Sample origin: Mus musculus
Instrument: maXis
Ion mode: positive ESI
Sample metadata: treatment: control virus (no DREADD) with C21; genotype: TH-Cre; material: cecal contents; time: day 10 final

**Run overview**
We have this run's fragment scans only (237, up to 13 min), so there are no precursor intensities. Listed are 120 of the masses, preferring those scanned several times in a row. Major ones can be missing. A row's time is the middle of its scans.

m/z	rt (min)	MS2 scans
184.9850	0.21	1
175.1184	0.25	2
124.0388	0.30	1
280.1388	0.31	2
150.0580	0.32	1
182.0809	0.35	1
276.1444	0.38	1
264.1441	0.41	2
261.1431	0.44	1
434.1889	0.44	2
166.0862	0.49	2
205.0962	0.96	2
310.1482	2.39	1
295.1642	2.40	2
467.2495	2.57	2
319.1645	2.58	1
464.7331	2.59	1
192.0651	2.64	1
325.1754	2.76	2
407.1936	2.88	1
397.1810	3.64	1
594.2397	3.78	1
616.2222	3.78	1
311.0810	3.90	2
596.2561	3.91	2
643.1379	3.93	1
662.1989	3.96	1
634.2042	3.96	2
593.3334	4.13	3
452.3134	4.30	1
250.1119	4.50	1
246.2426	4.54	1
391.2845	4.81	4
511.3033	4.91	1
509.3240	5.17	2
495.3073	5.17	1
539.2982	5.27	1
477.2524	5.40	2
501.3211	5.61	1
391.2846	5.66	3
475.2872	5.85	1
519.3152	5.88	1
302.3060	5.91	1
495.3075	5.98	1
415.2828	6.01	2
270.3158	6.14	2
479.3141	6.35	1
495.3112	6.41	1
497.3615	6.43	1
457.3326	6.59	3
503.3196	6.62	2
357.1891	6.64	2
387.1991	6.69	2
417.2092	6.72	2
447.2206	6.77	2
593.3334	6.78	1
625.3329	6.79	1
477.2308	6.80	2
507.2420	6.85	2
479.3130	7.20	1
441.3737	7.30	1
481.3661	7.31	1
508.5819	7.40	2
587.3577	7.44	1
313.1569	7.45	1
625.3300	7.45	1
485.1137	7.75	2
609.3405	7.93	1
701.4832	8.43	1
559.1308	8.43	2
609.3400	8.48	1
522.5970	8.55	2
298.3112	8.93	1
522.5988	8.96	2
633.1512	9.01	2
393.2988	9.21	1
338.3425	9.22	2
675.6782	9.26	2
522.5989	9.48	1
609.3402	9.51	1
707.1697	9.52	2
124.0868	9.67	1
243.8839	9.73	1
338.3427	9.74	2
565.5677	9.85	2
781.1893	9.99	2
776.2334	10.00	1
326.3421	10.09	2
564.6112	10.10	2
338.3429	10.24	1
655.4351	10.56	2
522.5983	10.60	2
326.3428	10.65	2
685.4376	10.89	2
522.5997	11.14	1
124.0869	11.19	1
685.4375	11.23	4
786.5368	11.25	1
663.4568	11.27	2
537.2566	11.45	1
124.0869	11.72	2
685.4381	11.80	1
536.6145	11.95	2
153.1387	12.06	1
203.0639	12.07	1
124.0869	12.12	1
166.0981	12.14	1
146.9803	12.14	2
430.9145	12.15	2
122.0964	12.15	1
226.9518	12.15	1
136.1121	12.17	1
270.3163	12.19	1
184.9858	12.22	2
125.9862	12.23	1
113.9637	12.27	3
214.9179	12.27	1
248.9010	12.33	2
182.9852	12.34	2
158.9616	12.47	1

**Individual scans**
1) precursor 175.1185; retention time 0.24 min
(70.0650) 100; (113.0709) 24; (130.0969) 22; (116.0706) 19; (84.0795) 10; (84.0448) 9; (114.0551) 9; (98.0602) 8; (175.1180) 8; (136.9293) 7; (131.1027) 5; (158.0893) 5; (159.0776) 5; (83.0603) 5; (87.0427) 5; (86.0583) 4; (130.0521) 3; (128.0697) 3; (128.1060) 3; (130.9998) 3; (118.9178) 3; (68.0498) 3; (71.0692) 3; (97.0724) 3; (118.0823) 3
Likely Arginine, NC(N)=NCCCC(N)C(=O)O (C6H14N4O2, [M+H]+). (p = 0.80). Likely class: Carboxylic acids and derivatives.
Structure candidates for C6H14N4O2 [M+H]+, most likely first:
- Arginine, NC(N)=NCCCC(N)C(=O)O: 80%
- none of these: 20%
Annotated peaks:
- m/z 70.0650 C4H8N+
- m/z 83.0603 C4H7N2+
- m/z 84.0448 C4H6NO+
- m/z 84.0795 C5H10N+
- m/z 98.0602 C5H8NO+
- m/z 113.0709 C5H9N2O+
- m/z 114.0551 C5H8NO2+
- m/z 116.0706 C5H10NO2+ (piece *CCCC(N)C(=O)O)
- m/z 130.0969 C5H12N3O+
- m/z 175.1180 C6H15N4O2+ (precursor)

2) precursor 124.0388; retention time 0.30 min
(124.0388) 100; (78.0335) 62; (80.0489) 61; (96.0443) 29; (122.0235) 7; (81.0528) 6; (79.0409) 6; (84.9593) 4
Likely nicotinic acid, O=C(O)c1cccnc1 (C6H5NO2, [M+H]+). (p = 0.89). Likely class: Pyridines and derivatives.
Structure candidates for C6H5NO2 [M+H]+, most likely first:
- nicotinic acid, O=C(O)c1cccnc1: 89%
- none of these: 11%
Annotated peaks:
- m/z 78.0335 C5H4N+
- m/z 80.0489 C5H6N+
- m/z 96.0443 C5H6NO+
- m/z 124.0388 C6H6NO2+ (precursor)

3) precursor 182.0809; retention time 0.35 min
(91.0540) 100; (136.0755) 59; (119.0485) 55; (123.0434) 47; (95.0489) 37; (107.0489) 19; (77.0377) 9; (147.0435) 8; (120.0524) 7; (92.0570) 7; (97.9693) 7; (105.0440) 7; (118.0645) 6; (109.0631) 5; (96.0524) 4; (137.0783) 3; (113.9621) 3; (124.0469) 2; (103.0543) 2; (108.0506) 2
[M+H]+ of Tyrosine (C9H11NO3); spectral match. NC(Cc1ccc(O)cc1)C(=O)O Isomers are not excluded. (Organic acids and derivatives > Carboxylic acids and derivatives).
Annotated peaks:
- m/z 77.0377 C6H5+ phenyl
- m/z 91.0540 C7H7+ benzyl/tropylium
- m/z 95.0489 C6H7O+ (piece *c1ccc(O)cc1)
- m/z 103.0543 C8H7+
- m/z 107.0489 C7H7O+ hydroxybenzyl
- m/z 118.0645 C8H8N+
- m/z 119.0485 C8H7O+
- m/z 123.0434 C7H7O2+
- m/z 136.0755 C8H10NO+ tyrosine immonium
- m/z 147.0435 C9H7O2+

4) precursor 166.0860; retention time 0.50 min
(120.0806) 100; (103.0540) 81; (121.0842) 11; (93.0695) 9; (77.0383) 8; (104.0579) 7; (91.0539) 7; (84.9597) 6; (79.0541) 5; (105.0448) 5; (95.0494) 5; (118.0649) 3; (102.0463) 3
Level 2: Phenylalanine | C9H11NO2 | [M+H]+ | NC(Cc1ccccc1)C(=O)O. Compound class: Organic acids and derivatives / Carboxylic acids and derivatives.
Annotated peaks:
- m/z 79.0541 C6H7+ (piece *c1ccccc1)
- m/z 91.0539 C7H7+ benzyl/tropylium
- m/z 93.0695 C7H9+ (piece *Cc1ccccc1)
- m/z 95.0494 C6H7O+
- m/z 103.0540 C8H7+
- m/z 118.0649 C8H8N+
- m/z 120.0806 C8H10N+ phenylalanine immonium

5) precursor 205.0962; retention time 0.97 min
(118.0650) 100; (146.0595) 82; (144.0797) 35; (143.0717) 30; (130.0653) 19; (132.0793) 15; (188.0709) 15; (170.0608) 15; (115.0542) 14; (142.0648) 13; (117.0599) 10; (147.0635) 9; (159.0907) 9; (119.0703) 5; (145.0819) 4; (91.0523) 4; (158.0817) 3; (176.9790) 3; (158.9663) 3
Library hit: Tryptophan; C11H12N2O2; [M+H]+; c1cccc2[nH]cc(CC(N)C(=O)O)c12. Compound class: Indoles and derivatives.
Annotated peaks:
- m/z 115.0542 C9H7+
- m/z 118.0650 C8H8N+ (piece *c1c[nH]c2ccccc12)
- m/z 130.0653 C9H8N+ indolylmethyl (quinolinium)
- m/z 132.0793 C9H10N+ (piece *Cc1c[nH]c2ccccc12)
- m/z 142.0648 C10H8N+
- m/z 144.0797 C10H10N+
- m/z 146.0595 C9H8NO+
- m/z 159.0907 C10H11N2+ tryptophan immonium
- m/z 170.0608 C11H8NO+
- m/z 188.0709 C11H10NO2+

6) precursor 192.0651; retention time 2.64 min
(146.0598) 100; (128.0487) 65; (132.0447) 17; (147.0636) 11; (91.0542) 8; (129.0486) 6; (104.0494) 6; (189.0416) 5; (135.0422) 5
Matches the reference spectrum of (2-oxo-2,3-dihydro-1H-indol-3-yl)acetic acid. Formula C10H9NO3, ion [M+H]+, structure N1=C(O)C(CC(=O)O)c2ccccc21. The spectrum does not separate it from 2-oxo-1,2,3,4-tetrahydroquinoline-4-carboxylic acid (O=C1CC(C(=O)O)c2ccccc2N1). Class: Organoheterocyclic compounds > Indoles and derivatives.
Annotated peaks:
- m/z 91.0542 C7H7+
- m/z 104.0494 C7H6N+
- m/z 128.0487 C9H6N+
- m/z 132.0447 C8H6NO+
- m/z 146.0598 C9H8NO+

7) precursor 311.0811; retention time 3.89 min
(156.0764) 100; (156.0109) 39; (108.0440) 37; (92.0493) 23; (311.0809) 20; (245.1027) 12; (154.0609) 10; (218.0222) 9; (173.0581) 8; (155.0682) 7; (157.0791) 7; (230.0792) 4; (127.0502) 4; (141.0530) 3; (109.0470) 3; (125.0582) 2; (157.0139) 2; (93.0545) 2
Likely Sulfadimethoxine, COc1cc(NS(=O)(=O)c2ccc(N)cc2)nc(OC)n1 (C12H14N4O4S, [M+H]+). (p = 0.79). Likely class: Benzene and substituted derivatives.
Structure candidates for C12H14N4O4S [M+H]+, most likely first:
- Sulfadimethoxine, COc1cc(NS(=O)(=O)c2ccc(N)cc2)nc(OC)n1: 79%
- sulphamoprine, COc1cc(OC)nc(NS(=O)(=O)c2ccc(N)cc2)n1: 9%
- Sulfadoxine, COc1ncnc(NS(=O)(=O)c2ccc(N)cc2)c1OC: 5%
- none of these: 7%
Annotated peaks:
- m/z 92.0493 C6H6N+ (piece *c1ccc(N)cc1)
- m/z 108.0440 C6H6NO+
- m/z 154.0609 C6H8N3O2+ (piece *Nc1cc(OC)nc(OC)n1)
- m/z 156.0109 C6H6NO2S+ (piece *S(=O)(=O)c1ccc(N)cc1)
- m/z 156.0764 C6H10N3O2+ (piece *Nc1cc(OC)nc(OC)n1)
- m/z 218.0222 C6H8N3O4S+ (piece *S(=O)(=O)Nc1cc(OC)nc(OC)n1)
- m/z 245.1027 C12H13N4O2+
- m/z 311.0809 C12H15N4O4S+ (precursor)

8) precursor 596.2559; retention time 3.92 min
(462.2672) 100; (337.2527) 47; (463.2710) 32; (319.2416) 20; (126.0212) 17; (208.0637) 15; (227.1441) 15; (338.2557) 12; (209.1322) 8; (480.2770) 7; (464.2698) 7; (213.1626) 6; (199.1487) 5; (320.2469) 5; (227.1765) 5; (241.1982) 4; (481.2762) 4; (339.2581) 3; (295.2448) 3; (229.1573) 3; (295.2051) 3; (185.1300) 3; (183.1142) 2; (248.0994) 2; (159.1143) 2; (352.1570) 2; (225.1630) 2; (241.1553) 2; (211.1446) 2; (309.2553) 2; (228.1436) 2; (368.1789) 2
Tentatively 3-Sulfocholyltaurine, CC(CCC(=O)NCCS(=O)(=O)O)C1CCC2C3C(O)CC4CC(OS(=O)(=O)O)CCC4(C)C3CC(O)C12C or a related isomer (C26H45NO10S2, [M+H]+). (p = 0.53). Likely class: Steroids and steroid derivatives.
Structure candidates for C26H45NO10S2 [M+H]+, most likely first:
- 3-Sulfocholyltaurine, CC(CCC(=O)NCCS(=O)(=O)O)C1CCC2C3C(O)CC4CC(OS(=O)(=O)O)CCC4(C)C3CC(O)C12C: 40%
- CC(CCC(=O)NCCS(=O)(=O)O)C1CCC2C3C(OS(=O)(=O)O)CC4CC(O)CCC4(C)C3CC(O)C12C: 13%
- CC(CCC(=O)NCCS(=O)(=O)O)C1CCC2C3C(OS(=O)(=O)O)C(O)C4CC(O)CCC4(C)C3CCC12C: 6%
- none of these: 41%
Annotated peaks:
- m/z 126.0212 C2H8NO3S+
- m/z 199.1487 C15H19+
- m/z 208.0637 C7H14NO4S+
- m/z 209.1322 C16H17+
- m/z 213.1626 C16H21+
- m/z 241.1982 C15H29S+
- m/z 319.2416 C24H31+

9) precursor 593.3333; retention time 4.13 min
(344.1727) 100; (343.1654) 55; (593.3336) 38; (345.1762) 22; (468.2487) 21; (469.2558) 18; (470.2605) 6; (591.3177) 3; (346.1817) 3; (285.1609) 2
C33H45N4O6+; most likely C33H44N4O6 as [M+H]+. No structure assigned. (p = 0.88). Likely class: Tetrapyrroles and derivatives.
Structure candidates for C33H44N4O6 [M+H]+, most likely first:
- CCC1=C(C)C(=O)NC1CC1=NC(=Cc2[nH]c(CC3NC(=O)C(CC)C3C)c(C)c2CCC(=O)O)C(CCC(=O)O)=C1C (in silico): 12%
- CCC=C(C)C(Cc1[nH]c(C=C2N=C(CC3NC(=O)C(C)=C3CC)C(C)=C2CCC(=O)O)c(CCC(=O)O)c1C)NC=O: 4%
- none of these: 84%
Annotated peaks:
- m/z 343.1654 C19H23N2O4+
- m/z 469.2558 C28H37O6+
- m/z 593.3336 C33H45N4O6+ (precursor)

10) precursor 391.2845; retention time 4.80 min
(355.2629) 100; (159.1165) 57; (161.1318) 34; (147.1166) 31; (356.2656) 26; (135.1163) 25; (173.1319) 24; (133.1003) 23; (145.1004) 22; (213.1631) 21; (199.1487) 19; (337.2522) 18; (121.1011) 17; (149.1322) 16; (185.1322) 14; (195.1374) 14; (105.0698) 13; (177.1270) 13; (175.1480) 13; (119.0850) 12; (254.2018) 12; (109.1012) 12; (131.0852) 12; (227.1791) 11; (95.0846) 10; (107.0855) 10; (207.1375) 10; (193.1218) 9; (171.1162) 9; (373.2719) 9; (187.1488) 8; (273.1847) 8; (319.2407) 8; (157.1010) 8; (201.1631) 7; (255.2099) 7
C24H39O4+; most likely C24H38O4 as [M+H]+. No structure assigned. (p = 0.81). Likely class: Steroids and steroid derivatives.
Structure candidates, most likely first:
- CC(CCC(=O)O)C1CCC2C3CC(=O)C4CC(O)CCC4(C)C3CCC12C as [M+H]+: 16%
- 3beta,7beta-Dihydroxychol-5-en-24-oic Acid, CC(CCC(=O)O)C1CCC2C3C(O)C=C4CC(O)CCC4(C)C3CCC12C as [M+H]+: 6%
- Muricholic acid, CC(CCC(=O)O)C1CCC2C3C(O)C(O)C4CC(O)CCC4(C)C3CCC12C as [M+H-H2O]+: 4%
- 12alpha-hydroxy-3-oxo-5beta-cholan-24-oate, CC(CCC(=O)O)C1CCC2C3CCC4CC(=O)CCC4(C)C3CC(O)C12C as [M+H]+: 4%
- none of these: 70%
Annotated peaks:
- m/z 95.0846 C7H11+
- m/z 105.0698 C8H9+
- m/z 107.0855 C8H11+
- m/z 109.1012 C8H13+
- m/z 119.0850 C9H11+
- m/z 121.1011 C9H13+
- m/z 131.0852 C10H11+
- m/z 133.1003 C10H13+
- m/z 135.1163 C10H15+
- m/z 145.1004 C11H13+
- m/z 147.1166 C11H15+
- m/z 149.1322 C11H17+
- m/z 157.1010 C12H13+
- m/z 159.1165 C12H15+
- m/z 161.1318 C12H17+
- m/z 171.1162 C13H15+
- m/z 173.1319 C13H17+
- m/z 175.1480 C13H19+
- m/z 177.1270 C12H17O+
- m/z 185.1322 C14H17+
- m/z 187.1488 C14H19+
- m/z 193.1218 C12H17O2+
- m/z 195.1374 C12H19O2+
- m/z 199.1487 C15H19+
- m/z 201.1631 C15H21+
- m/z 207.1375 C13H19O2+
- m/z 213.1631 C16H21+
- m/z 227.1791 C17H23+
- m/z 255.2099 C19H27+
- m/z 273.1847 C18H25O2+
- m/z 319.2407 C24H31+
- m/z 337.2522 C24H33O+
- m/z 355.2629 C24H35O2+
- m/z 373.2719 C24H37O3+

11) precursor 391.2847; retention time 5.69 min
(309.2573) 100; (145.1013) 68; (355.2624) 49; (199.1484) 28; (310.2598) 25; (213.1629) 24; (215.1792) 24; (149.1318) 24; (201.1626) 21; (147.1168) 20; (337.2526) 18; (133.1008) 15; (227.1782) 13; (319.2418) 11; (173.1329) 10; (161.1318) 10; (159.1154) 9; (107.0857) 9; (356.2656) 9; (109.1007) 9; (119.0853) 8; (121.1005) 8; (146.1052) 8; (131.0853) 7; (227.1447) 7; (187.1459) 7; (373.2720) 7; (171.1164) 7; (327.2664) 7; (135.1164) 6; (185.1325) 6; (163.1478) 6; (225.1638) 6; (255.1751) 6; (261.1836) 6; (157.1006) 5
[M+H]+ of 12-Ketolithocholic acid (C24H38O4); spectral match. OC(=O)CCC(C)C1CCC2C3CCC4CC(O)CCC4(C)C3CC(=O)C12C. Compound class: Lipids and lipid-like molecules > Steroids and steroid derivatives.
Annotated peaks:
- m/z 107.0857 C8H11+
- m/z 109.1007 C8H13+
- m/z 119.0853 C9H11+
- m/z 121.1005 C9H13+
- m/z 131.0853 C10H11+
- m/z 133.1008 C10H13+
- m/z 135.1164 C10H15+
- m/z 145.1013 C11H13+
- m/z 147.1168 C11H15+
- m/z 149.1318 C11H17+
- m/z 157.1006 C12H13+
- m/z 159.1154 C12H15+
- m/z 161.1318 C12H17+
- m/z 163.1478 C12H19+
- m/z 171.1164 C13H15+
- m/z 173.1329 C13H17+
- m/z 185.1325 C14H17+
- m/z 199.1484 C15H19+
- m/z 201.1626 C15H21+
- m/z 213.1629 C16H21+
- m/z 215.1792 C16H23+
- m/z 227.1782 C17H23+
- m/z 309.2573 C23H33+
- m/z 319.2418 C24H31+
- m/z 327.2664 C23H35O+
- m/z 337.2526 C24H33O+
- m/z 355.2624 C24H35O2+
- m/z 373.2720 C24H37O3+

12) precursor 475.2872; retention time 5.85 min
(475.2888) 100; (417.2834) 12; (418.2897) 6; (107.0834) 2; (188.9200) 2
Tentatively CCCCCCCCOCCOCCOCCOCCOCCOCCOCC(=O)O (C22H44O9, [M+Na]+). This scan alone may not settle the call. (p = 0.57).
Structure candidates for C22H44O9 [M+Na]+, most likely first:
- CCCCCCCCOCCOCCOCCOCCOCCOCCOCC(=O)O: 57%
- none of these: 43%

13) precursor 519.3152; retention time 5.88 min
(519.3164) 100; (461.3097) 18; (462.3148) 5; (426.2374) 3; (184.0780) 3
Tentatively CCCCCCCCOCCOCCOCCOCCOCCOCCOCCOCC(=O)O (C24H48O10, [M+Na]+). This scan alone may not settle the call. (p = 0.54).
Structure candidates for C24H48O10 [M+Na]+, most likely first:
- CCCCCCCCOCCOCCOCCOCCOCCOCCOCCOCC(=O)O: 54%
- none of these: 46%

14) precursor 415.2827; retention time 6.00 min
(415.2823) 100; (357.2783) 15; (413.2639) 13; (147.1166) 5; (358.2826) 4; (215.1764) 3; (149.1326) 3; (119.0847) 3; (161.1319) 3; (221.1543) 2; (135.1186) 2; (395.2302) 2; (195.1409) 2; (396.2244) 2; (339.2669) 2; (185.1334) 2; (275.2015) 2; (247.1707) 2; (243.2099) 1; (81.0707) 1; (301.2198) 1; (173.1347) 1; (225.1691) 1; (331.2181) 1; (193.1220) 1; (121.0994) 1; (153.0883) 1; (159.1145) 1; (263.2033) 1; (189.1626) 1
[M+Na]+ of C24H40O4: Deoxycholic acid, CC(CCC(=O)O)C1CCC2C3CCC4CC(O)CCC4(C)C3CC(O)C12C, or an isomer much like it. (p = 0.91). Likely class: Steroids and steroid derivatives.
Structure candidates for C24H40O4 [M+Na]+, most likely first:
- Deoxycholic acid, CC(CCC(=O)O)C1CCC2C3CCC4CC(O)CCC4(C)C3CC(O)C12C: 44%
- CC(CCC(=O)O)C1CCC2C3CCC4CC(O)CCC4(C)C3C(O)CC12C: 6%
- ChenoDeoxyCholic acid, CC(CCC(=O)O)C1CCC2C3C(O)CC4CC(O)CCC4(C)C3CCC12C: 5%
- CC(CCC(=O)O)C1CC(O)C2C3CCC4CC(O)CCC4(C)C3CCC12C: 3%
- Avideoxycholic acid, CC(CCC(=O)O)C1C(O)CC2C3CCC4CC(O)CCC4(C)C3CCC21C: 3%
- none of these: 39%
Annotated peaks:
- m/z 81.0707 C6H9+
- m/z 119.0847 C9H11+
- m/z 147.1166 C11H15+
- m/z 149.1326 C11H17+
- m/z 153.0883 C7H14NaO2+
- m/z 161.1319 C12H17+
- m/z 185.1334 C14H17+
- m/z 189.1626 C14H21+
- m/z 193.1220 C12H17O2+
- m/z 221.1543 C14H21O2+
- m/z 243.2099 C18H27+
- m/z 275.2015 C18H27O2+
- m/z 415.2823 C24H40NaO4+ (precursor)

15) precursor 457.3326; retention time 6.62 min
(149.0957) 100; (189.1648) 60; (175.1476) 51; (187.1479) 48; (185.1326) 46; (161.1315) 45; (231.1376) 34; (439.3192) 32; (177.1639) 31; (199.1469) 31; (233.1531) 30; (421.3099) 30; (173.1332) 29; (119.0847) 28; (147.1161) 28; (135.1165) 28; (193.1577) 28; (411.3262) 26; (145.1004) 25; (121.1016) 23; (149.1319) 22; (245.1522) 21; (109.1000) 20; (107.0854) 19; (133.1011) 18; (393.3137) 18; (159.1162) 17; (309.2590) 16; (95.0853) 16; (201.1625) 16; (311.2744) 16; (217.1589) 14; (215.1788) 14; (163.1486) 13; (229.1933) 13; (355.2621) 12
C29H45O4+; most likely C29H44O4 as [M+H]+. No structure assigned. (p = 0.85).
Structure candidates for C29H44O4 [M+H]+, most likely first:
- 30-Norhederagenin, C=C1CCC2(C(=O)O)CCC3(C)C(=CCC4C5(C)CCC(O)C(C)(CO)C5CCC43C)C2C1: 11%
- CC(C)=CCCC1=C2C(CC3(C)C2CC(O)C2C4(C)CCC(O)C(C)C4CCC23C)OC1=O: 4%
- none of these: 85%
Annotated peaks:
- m/z 95.0853 C7H11+
- m/z 107.0854 C8H11+
- m/z 109.1000 C8H13+
- m/z 119.0847 C9H11+
- m/z 121.1016 C9H13+
- m/z 133.1011 C10H13+
- m/z 135.1165 C10H15+
- m/z 145.1004 C11H13+
- m/z 147.1161 C11H15+
- m/z 149.0957 C10H13O+
- m/z 149.1319 C11H17+
- m/z 159.1162 C12H15+
- m/z 161.1315 C12H17+
- m/z 163.1486 C12H19+
- m/z 173.1332 C13H17+
- m/z 175.1476 C13H19+
- m/z 177.1639 C13H21+
- m/z 185.1326 C14H17+
- m/z 187.1479 C14H19+
- m/z 189.1648 C14H21+
- m/z 193.1577 C13H21O+
- m/z 199.1469 C15H19+
- m/z 201.1625 C15H21+
- m/z 215.1788 C16H23+
- m/z 217.1589 C15H21O+
- m/z 229.1933 C17H25+
- m/z 231.1376 C15H19O2+
- m/z 233.1531 C15H21O2+
- m/z 245.1522 C16H21O2+
- m/z 309.2590 C23H33+
- m/z 311.2744 C23H35+
- m/z 355.2621 C24H35O2+
- m/z 393.3137 C28H41O+
- m/z 411.3262 C28H43O2+
- m/z 421.3099 C29H41O2+
- m/z 439.3192 C29H43O3+

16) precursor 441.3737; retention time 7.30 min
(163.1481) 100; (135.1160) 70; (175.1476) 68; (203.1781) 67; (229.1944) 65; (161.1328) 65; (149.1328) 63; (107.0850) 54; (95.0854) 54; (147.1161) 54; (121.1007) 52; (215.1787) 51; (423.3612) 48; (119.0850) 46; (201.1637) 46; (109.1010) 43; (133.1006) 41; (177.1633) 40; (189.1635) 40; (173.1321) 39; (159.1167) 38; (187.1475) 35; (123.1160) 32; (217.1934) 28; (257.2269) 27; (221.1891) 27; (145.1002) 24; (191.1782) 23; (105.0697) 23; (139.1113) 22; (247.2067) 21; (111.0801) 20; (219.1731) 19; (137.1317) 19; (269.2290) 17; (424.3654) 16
Putatively Soyaspongenol C (C30H48O2, [M+H]+): CC1(C)C=CC2(C)CCC3(C)C(=CCC4C5(C)CCC(O)C(C)(CO)C5CCC43C)C2C1 Isomers are not excluded. (Lipids and lipid-like molecules / Prenol lipids).
Annotated peaks:
- m/z 95.0854 C7H11+
- m/z 105.0697 C8H9+
- m/z 107.0850 C8H11+
- m/z 109.1010 C8H13+
- m/z 111.0801 C7H11O+
- m/z 119.0850 C9H11+
- m/z 121.1007 C9H13+
- m/z 123.1160 C9H15+
- m/z 133.1006 C10H13+
- m/z 135.1160 C10H15+
- m/z 137.1317 C10H17+
- m/z 145.1002 C11H13+
- m/z 147.1161 C11H15+
- m/z 149.1328 C11H17+
- m/z 159.1167 C12H15+
- m/z 161.1328 C12H17+
- m/z 163.1481 C12H19+
- m/z 173.1321 C13H17+
- m/z 175.1476 C13H19+
- m/z 177.1633 C13H21+
- m/z 187.1475 C14H19+
- m/z 189.1635 C14H21+
- m/z 191.1782 C14H23+
- m/z 201.1637 C15H21+
- m/z 203.1781 C15H23+
- m/z 215.1787 C16H23+
- m/z 217.1934 C16H25+
- m/z 219.1731 C15H23O+
- m/z 221.1891 C15H25O+
- m/z 229.1944 C17H25+
- m/z 247.2067 C17H27O+
- m/z 257.2269 C19H29+
- m/z 423.3612 C30H47O+

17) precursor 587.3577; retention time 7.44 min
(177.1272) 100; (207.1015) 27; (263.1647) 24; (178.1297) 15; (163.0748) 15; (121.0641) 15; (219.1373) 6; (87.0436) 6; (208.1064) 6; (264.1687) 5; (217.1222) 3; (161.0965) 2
[M+H]+ of C34H50O8; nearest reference Cc1cc(CCC(=O)OCCOCCOCCOC(=O)CCc2cc(C)c(O)c(C(C)(C)C)c2)cc(C(C)(C)C)c1O, or a close isomer.
Annotated peaks:
- m/z 87.0436 C4H7O2+
- m/z 121.0641 C8H9O+
- m/z 163.0748 C10H11O2+
- m/z 177.1272 C12H17O+
- m/z 207.1015 C12H15O3+
- m/z 219.1373 C14H19O2+
- m/z 263.1647 C16H23O3+

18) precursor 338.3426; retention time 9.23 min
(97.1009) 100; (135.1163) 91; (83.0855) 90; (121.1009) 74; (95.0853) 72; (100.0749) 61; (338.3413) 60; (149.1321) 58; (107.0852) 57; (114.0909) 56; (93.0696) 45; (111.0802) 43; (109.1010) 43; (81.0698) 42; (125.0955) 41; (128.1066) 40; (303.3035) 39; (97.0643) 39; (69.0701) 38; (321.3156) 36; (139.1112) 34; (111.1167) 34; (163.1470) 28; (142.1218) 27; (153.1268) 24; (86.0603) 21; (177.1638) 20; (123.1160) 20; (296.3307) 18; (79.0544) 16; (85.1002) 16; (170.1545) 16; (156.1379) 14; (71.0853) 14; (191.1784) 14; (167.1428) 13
FA 22:1 amide, C22H43NO, [M+H]+ (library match). The chain is known only by its carbons and double bonds. Compound class: fatty acid amide.
Annotated peaks:
- m/z 69.0701 C5H9+
- m/z 71.0853 C5H11+
- m/z 81.0698 C6H9+
- m/z 83.0855 C6H11+
- m/z 85.1002 C6H13+
- m/z 86.0603 C4H8NO+
- m/z 93.0696 C7H9+
- m/z 95.0853 C7H11+
- m/z 97.0643 C6H9O+
- m/z 97.1009 C7H13+
- m/z 100.0749 C5H10NO+
- m/z 107.0852 C8H11+
- m/z 109.1010 C8H13+
- m/z 111.0802 C7H11O+
- m/z 111.1167 C8H15+
- m/z 114.0909 C6H12NO+
- m/z 121.1009 C9H13+
- m/z 123.1160 C9H15+
- m/z 125.0955 C8H13O+
- m/z 128.1066 C7H14NO+
- m/z 135.1163 C10H15+
- m/z 139.1112 C9H15O+
- m/z 142.1218 C8H16NO+
- m/z 149.1321 C11H17+
- m/z 153.1268 C10H17O+
- m/z 156.1379 C9H18NO+
- m/z 163.1470 C12H19+
- m/z 167.1428 C11H19O+
- m/z 170.1545 C10H20NO+
- m/z 177.1638 C13H21+
- m/z 303.3035 C22H39+
- m/z 321.3156 C22H41O+
- m/z 338.3413 C22H44NO+ (precursor)

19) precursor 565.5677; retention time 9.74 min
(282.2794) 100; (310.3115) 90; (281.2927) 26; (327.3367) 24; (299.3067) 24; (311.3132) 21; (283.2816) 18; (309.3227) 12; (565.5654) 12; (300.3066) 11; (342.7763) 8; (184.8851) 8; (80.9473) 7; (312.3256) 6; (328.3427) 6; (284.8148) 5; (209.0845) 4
Likely N-[2-(hexadecanoylamino)ethyl]octadecanamide, CCCCCCCCCCCCCCCCCC(=O)NCCNC(=O)CCCCCCCCCCCCCCC or a close isomer (C36H72N2O2, [M+H]+). (p = 0.73). Likely class: Fatty Acyls.
Annotated peaks:
- m/z 281.2927 C18H37N2+
- m/z 282.2794 C18H36NO+
- m/z 299.3067 C18H39N2O+
- m/z 310.3115 C20H40NO+
- m/z 312.3256 C20H42NO+
- m/z 327.3367 C20H43N2O+
- m/z 565.5654 C36H73N2O2+ (precursor)

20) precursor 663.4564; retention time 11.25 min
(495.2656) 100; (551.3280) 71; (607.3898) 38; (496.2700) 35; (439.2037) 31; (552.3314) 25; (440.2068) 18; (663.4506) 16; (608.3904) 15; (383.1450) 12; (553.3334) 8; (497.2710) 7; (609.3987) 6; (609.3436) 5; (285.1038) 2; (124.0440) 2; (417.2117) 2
Neutral formula C42H63O4P ([M+H]+); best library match Tris(2,4-di-tert-butylphenyl)phosphate, SMILES CC(C)(C)c1ccc(OP(=O)(Oc2ccc(C(C)(C)C)cc2C(C)(C)C)Oc2ccc(C(C)(C)C)cc2C(C)(C)C)c(C(C)(C)C)c1. (Organic phosphoric acids and derivatives).
Annotated peaks:
- m/z 439.2037 C26H32O4P+
- m/z 495.2656 C30H40O4P+
- m/z 551.3280 C34H48O4P+
- m/z 607.3898 C38H56O4P+
- m/z 663.4506 C42H64O4P+ (precursor)

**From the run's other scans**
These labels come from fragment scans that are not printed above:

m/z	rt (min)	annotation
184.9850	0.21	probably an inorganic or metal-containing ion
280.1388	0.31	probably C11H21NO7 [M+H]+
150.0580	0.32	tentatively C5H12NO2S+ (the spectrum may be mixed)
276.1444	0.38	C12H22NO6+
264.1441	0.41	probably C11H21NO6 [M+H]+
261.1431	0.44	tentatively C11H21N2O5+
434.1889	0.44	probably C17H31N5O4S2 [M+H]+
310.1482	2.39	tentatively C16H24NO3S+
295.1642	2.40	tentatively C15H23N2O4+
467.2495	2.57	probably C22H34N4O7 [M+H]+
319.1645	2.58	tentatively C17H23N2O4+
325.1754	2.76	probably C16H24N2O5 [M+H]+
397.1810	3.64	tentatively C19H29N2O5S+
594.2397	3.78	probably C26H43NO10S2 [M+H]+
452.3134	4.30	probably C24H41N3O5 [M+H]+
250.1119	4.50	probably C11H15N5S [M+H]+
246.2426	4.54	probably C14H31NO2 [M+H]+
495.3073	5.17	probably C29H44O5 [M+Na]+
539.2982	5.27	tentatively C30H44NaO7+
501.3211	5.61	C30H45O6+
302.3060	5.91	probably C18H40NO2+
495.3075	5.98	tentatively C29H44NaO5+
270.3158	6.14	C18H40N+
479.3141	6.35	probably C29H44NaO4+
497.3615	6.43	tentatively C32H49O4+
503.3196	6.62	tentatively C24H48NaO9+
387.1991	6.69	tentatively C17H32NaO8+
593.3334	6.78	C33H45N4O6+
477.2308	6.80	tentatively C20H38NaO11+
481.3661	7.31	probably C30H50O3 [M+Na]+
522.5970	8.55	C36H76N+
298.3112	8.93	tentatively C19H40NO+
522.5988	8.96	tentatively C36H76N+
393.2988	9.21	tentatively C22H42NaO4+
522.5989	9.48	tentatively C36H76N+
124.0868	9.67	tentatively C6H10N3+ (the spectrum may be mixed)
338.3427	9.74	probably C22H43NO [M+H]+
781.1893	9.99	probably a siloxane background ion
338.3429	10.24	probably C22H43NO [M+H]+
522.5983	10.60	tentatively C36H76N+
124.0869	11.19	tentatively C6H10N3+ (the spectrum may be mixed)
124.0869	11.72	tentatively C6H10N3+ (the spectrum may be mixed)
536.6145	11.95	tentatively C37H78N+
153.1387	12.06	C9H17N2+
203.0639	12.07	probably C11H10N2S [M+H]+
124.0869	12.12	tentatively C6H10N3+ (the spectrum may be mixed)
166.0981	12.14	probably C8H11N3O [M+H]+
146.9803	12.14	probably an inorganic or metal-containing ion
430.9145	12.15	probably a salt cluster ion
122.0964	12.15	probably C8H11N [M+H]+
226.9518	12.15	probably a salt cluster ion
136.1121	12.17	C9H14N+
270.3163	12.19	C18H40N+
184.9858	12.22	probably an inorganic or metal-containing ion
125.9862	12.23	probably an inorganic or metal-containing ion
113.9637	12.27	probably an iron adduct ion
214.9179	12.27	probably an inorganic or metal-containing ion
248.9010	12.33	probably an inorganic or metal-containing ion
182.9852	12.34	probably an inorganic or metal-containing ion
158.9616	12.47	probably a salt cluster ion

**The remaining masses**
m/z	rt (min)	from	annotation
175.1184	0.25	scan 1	likely Arginine, C6H14N4O2 [M+H]+
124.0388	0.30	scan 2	likely nicotinic acid, C6H5NO2 [M+H]+
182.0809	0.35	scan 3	putatively Tyrosine, C9H11NO3 [M+H]+
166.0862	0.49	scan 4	putatively Phenylalanine, C9H11NO2 [M+H]+
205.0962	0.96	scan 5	putatively Tryptophan, C11H12N2O2 [M+H]+
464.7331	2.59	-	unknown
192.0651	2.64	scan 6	putatively (2-oxo-2,3-dihydro-1H-indol-3-yl)acetic acid or an isomer, C10H9NO3 [M+H]+
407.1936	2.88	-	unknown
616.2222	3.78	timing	probably [M+Na]+ of the molecule that gives 594.2397 (C26H43NO10S2)
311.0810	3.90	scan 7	likely Sulfadimethoxine, C12H14N4O4S [M+H]+, often an added standard
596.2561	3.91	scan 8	tentatively 3-Sulfocholyltaurine or an isomer, C26H45NO10S2 [M+H]+
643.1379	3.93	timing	probably [2M+Na]+ of the molecule that gives 311.0810 (likely Sulfadimethoxine), often an added standard
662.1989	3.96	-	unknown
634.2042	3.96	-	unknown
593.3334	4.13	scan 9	probably C33H44N4O6 [M+H]+
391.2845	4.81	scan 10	probably C24H38O4 [M+H]+
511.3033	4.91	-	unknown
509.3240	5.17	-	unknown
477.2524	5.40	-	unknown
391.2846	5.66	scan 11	putatively 12-Ketolithocholic acid, C24H38O4 [M+H]+
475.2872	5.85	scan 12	tentatively CCCCCCCCOCCOCCOCCOCCOCCOCCOCC(=O)O, C22H44O9 [M+Na]+, usually a lab contaminant
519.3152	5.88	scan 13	tentatively CCCCCCCCOCCOCCOCCOCCOCCOCCOCCOCC(=O)O, C24H48O10 [M+Na]+, usually a lab contaminant
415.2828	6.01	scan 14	Deoxycholic acid or an isomer, C24H40O4 [M+Na]+
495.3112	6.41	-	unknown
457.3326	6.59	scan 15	probably C29H44O4 [M+H]+
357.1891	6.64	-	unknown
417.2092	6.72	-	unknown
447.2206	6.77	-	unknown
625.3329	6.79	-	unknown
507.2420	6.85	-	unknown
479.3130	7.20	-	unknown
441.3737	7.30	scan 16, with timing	putatively Soyaspongenol C, C30H48O2 [M+H]+, though it may just be [M+H-H2O]+ of the molecule that gives 481.3661 (C30H50O3)
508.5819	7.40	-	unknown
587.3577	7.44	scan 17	tentatively Cc1cc(CCC(=O)OCCOCCOCCOC(=O)CCc2cc(C)c(O)c(C(C)(C)C)c2)cc(C(C)(C)C)c1O or an isomer, C34H50O8 [M+H]+, usually a lab contaminant
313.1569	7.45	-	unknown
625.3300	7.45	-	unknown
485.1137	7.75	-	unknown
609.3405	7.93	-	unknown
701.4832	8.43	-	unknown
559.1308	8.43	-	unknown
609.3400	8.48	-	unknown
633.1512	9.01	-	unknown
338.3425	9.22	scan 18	putatively FA 22:1 amide, C22H43NO [M+H]+, usually a lab contaminant
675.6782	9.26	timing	probably [2M+H]+ of the molecule that gives 338.3425 (putatively FA 22:1 amide), usually a lab contaminant
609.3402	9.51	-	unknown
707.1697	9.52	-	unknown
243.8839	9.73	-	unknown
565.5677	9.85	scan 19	likely N-[2-(hexadecanoylamino)ethyl]octadecanamide or an isomer, C36H72N2O2 [M+H]+, usually a lab contaminant
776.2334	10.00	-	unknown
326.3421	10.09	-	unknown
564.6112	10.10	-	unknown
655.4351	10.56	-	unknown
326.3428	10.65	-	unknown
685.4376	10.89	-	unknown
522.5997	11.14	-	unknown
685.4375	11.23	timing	probably [M+Na]+ of the molecule that gives 663.4568 (putatively Tris(2,4-di-tert-butylphenyl)phosphate), usually a lab contaminant
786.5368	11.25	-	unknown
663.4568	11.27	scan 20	putatively Tris(2,4-di-tert-butylphenyl)phosphate, C42H63O4P [M+H]+, usually a lab contaminant
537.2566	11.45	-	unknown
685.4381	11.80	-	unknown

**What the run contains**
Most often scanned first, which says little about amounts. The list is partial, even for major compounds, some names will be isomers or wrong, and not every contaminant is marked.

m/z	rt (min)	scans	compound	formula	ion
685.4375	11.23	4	putatively Tris(2,4-di-tert-butylphenyl)phosphate, usually a lab contaminant	C42H63O4P	probably [M+Na]+
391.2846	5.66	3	putatively 12-Ketolithocholic acid	C24H38O4	[M+H]+
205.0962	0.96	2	putatively Tryptophan	C11H12N2O2	[M+H]+
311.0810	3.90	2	likely Sulfadimethoxine, often an added standard	C12H14N4O4S	[M+H]+
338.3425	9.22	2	putatively FA 22:1 amide, usually a lab contaminant	C22H43NO	[M+H]+
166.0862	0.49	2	putatively Phenylalanine	C9H11NO2	[M+H]+
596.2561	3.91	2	tentatively 3-Sulfocholyltaurine or an isomer	C26H45NO10S2	[M+H]+
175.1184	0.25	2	likely Arginine	C6H14N4O2	[M+H]+
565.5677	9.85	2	likely N-[2-(hexadecanoylamino)ethyl]octadecanamide or an isomer, usually a lab contaminant	C36H72N2O2	[M+H]+
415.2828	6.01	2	Deoxycholic acid or an isomer	C24H40O4	[M+Na]+
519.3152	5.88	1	tentatively CCCCCCCCOCCOCCOCCOCCOCCOCCOCCOCC(=O)O, usually a lab contaminant	C24H48O10	[M+Na]+
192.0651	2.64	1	putatively (2-oxo-2,3-dihydro-1H-indol-3-yl)acetic acid or an isomer	C10H9NO3	[M+H]+
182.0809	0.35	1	putatively Tyrosine	C9H11NO3	[M+H]+
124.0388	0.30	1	likely nicotinic acid	C6H5NO2	[M+H]+
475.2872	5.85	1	tentatively CCCCCCCCOCCOCCOCCOCCOCCOCCOCC(=O)O, usually a lab contaminant	C22H44O9	[M+Na]+
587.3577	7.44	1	tentatively Cc1cc(CCC(=O)OCCOCCOCCOC(=O)CCc2cc(C)c(O)c(C(C)(C)C)c2)cc(C(C)(C)C)c1O or an isomer, usually a lab contaminant	C34H50O8	[M+H]+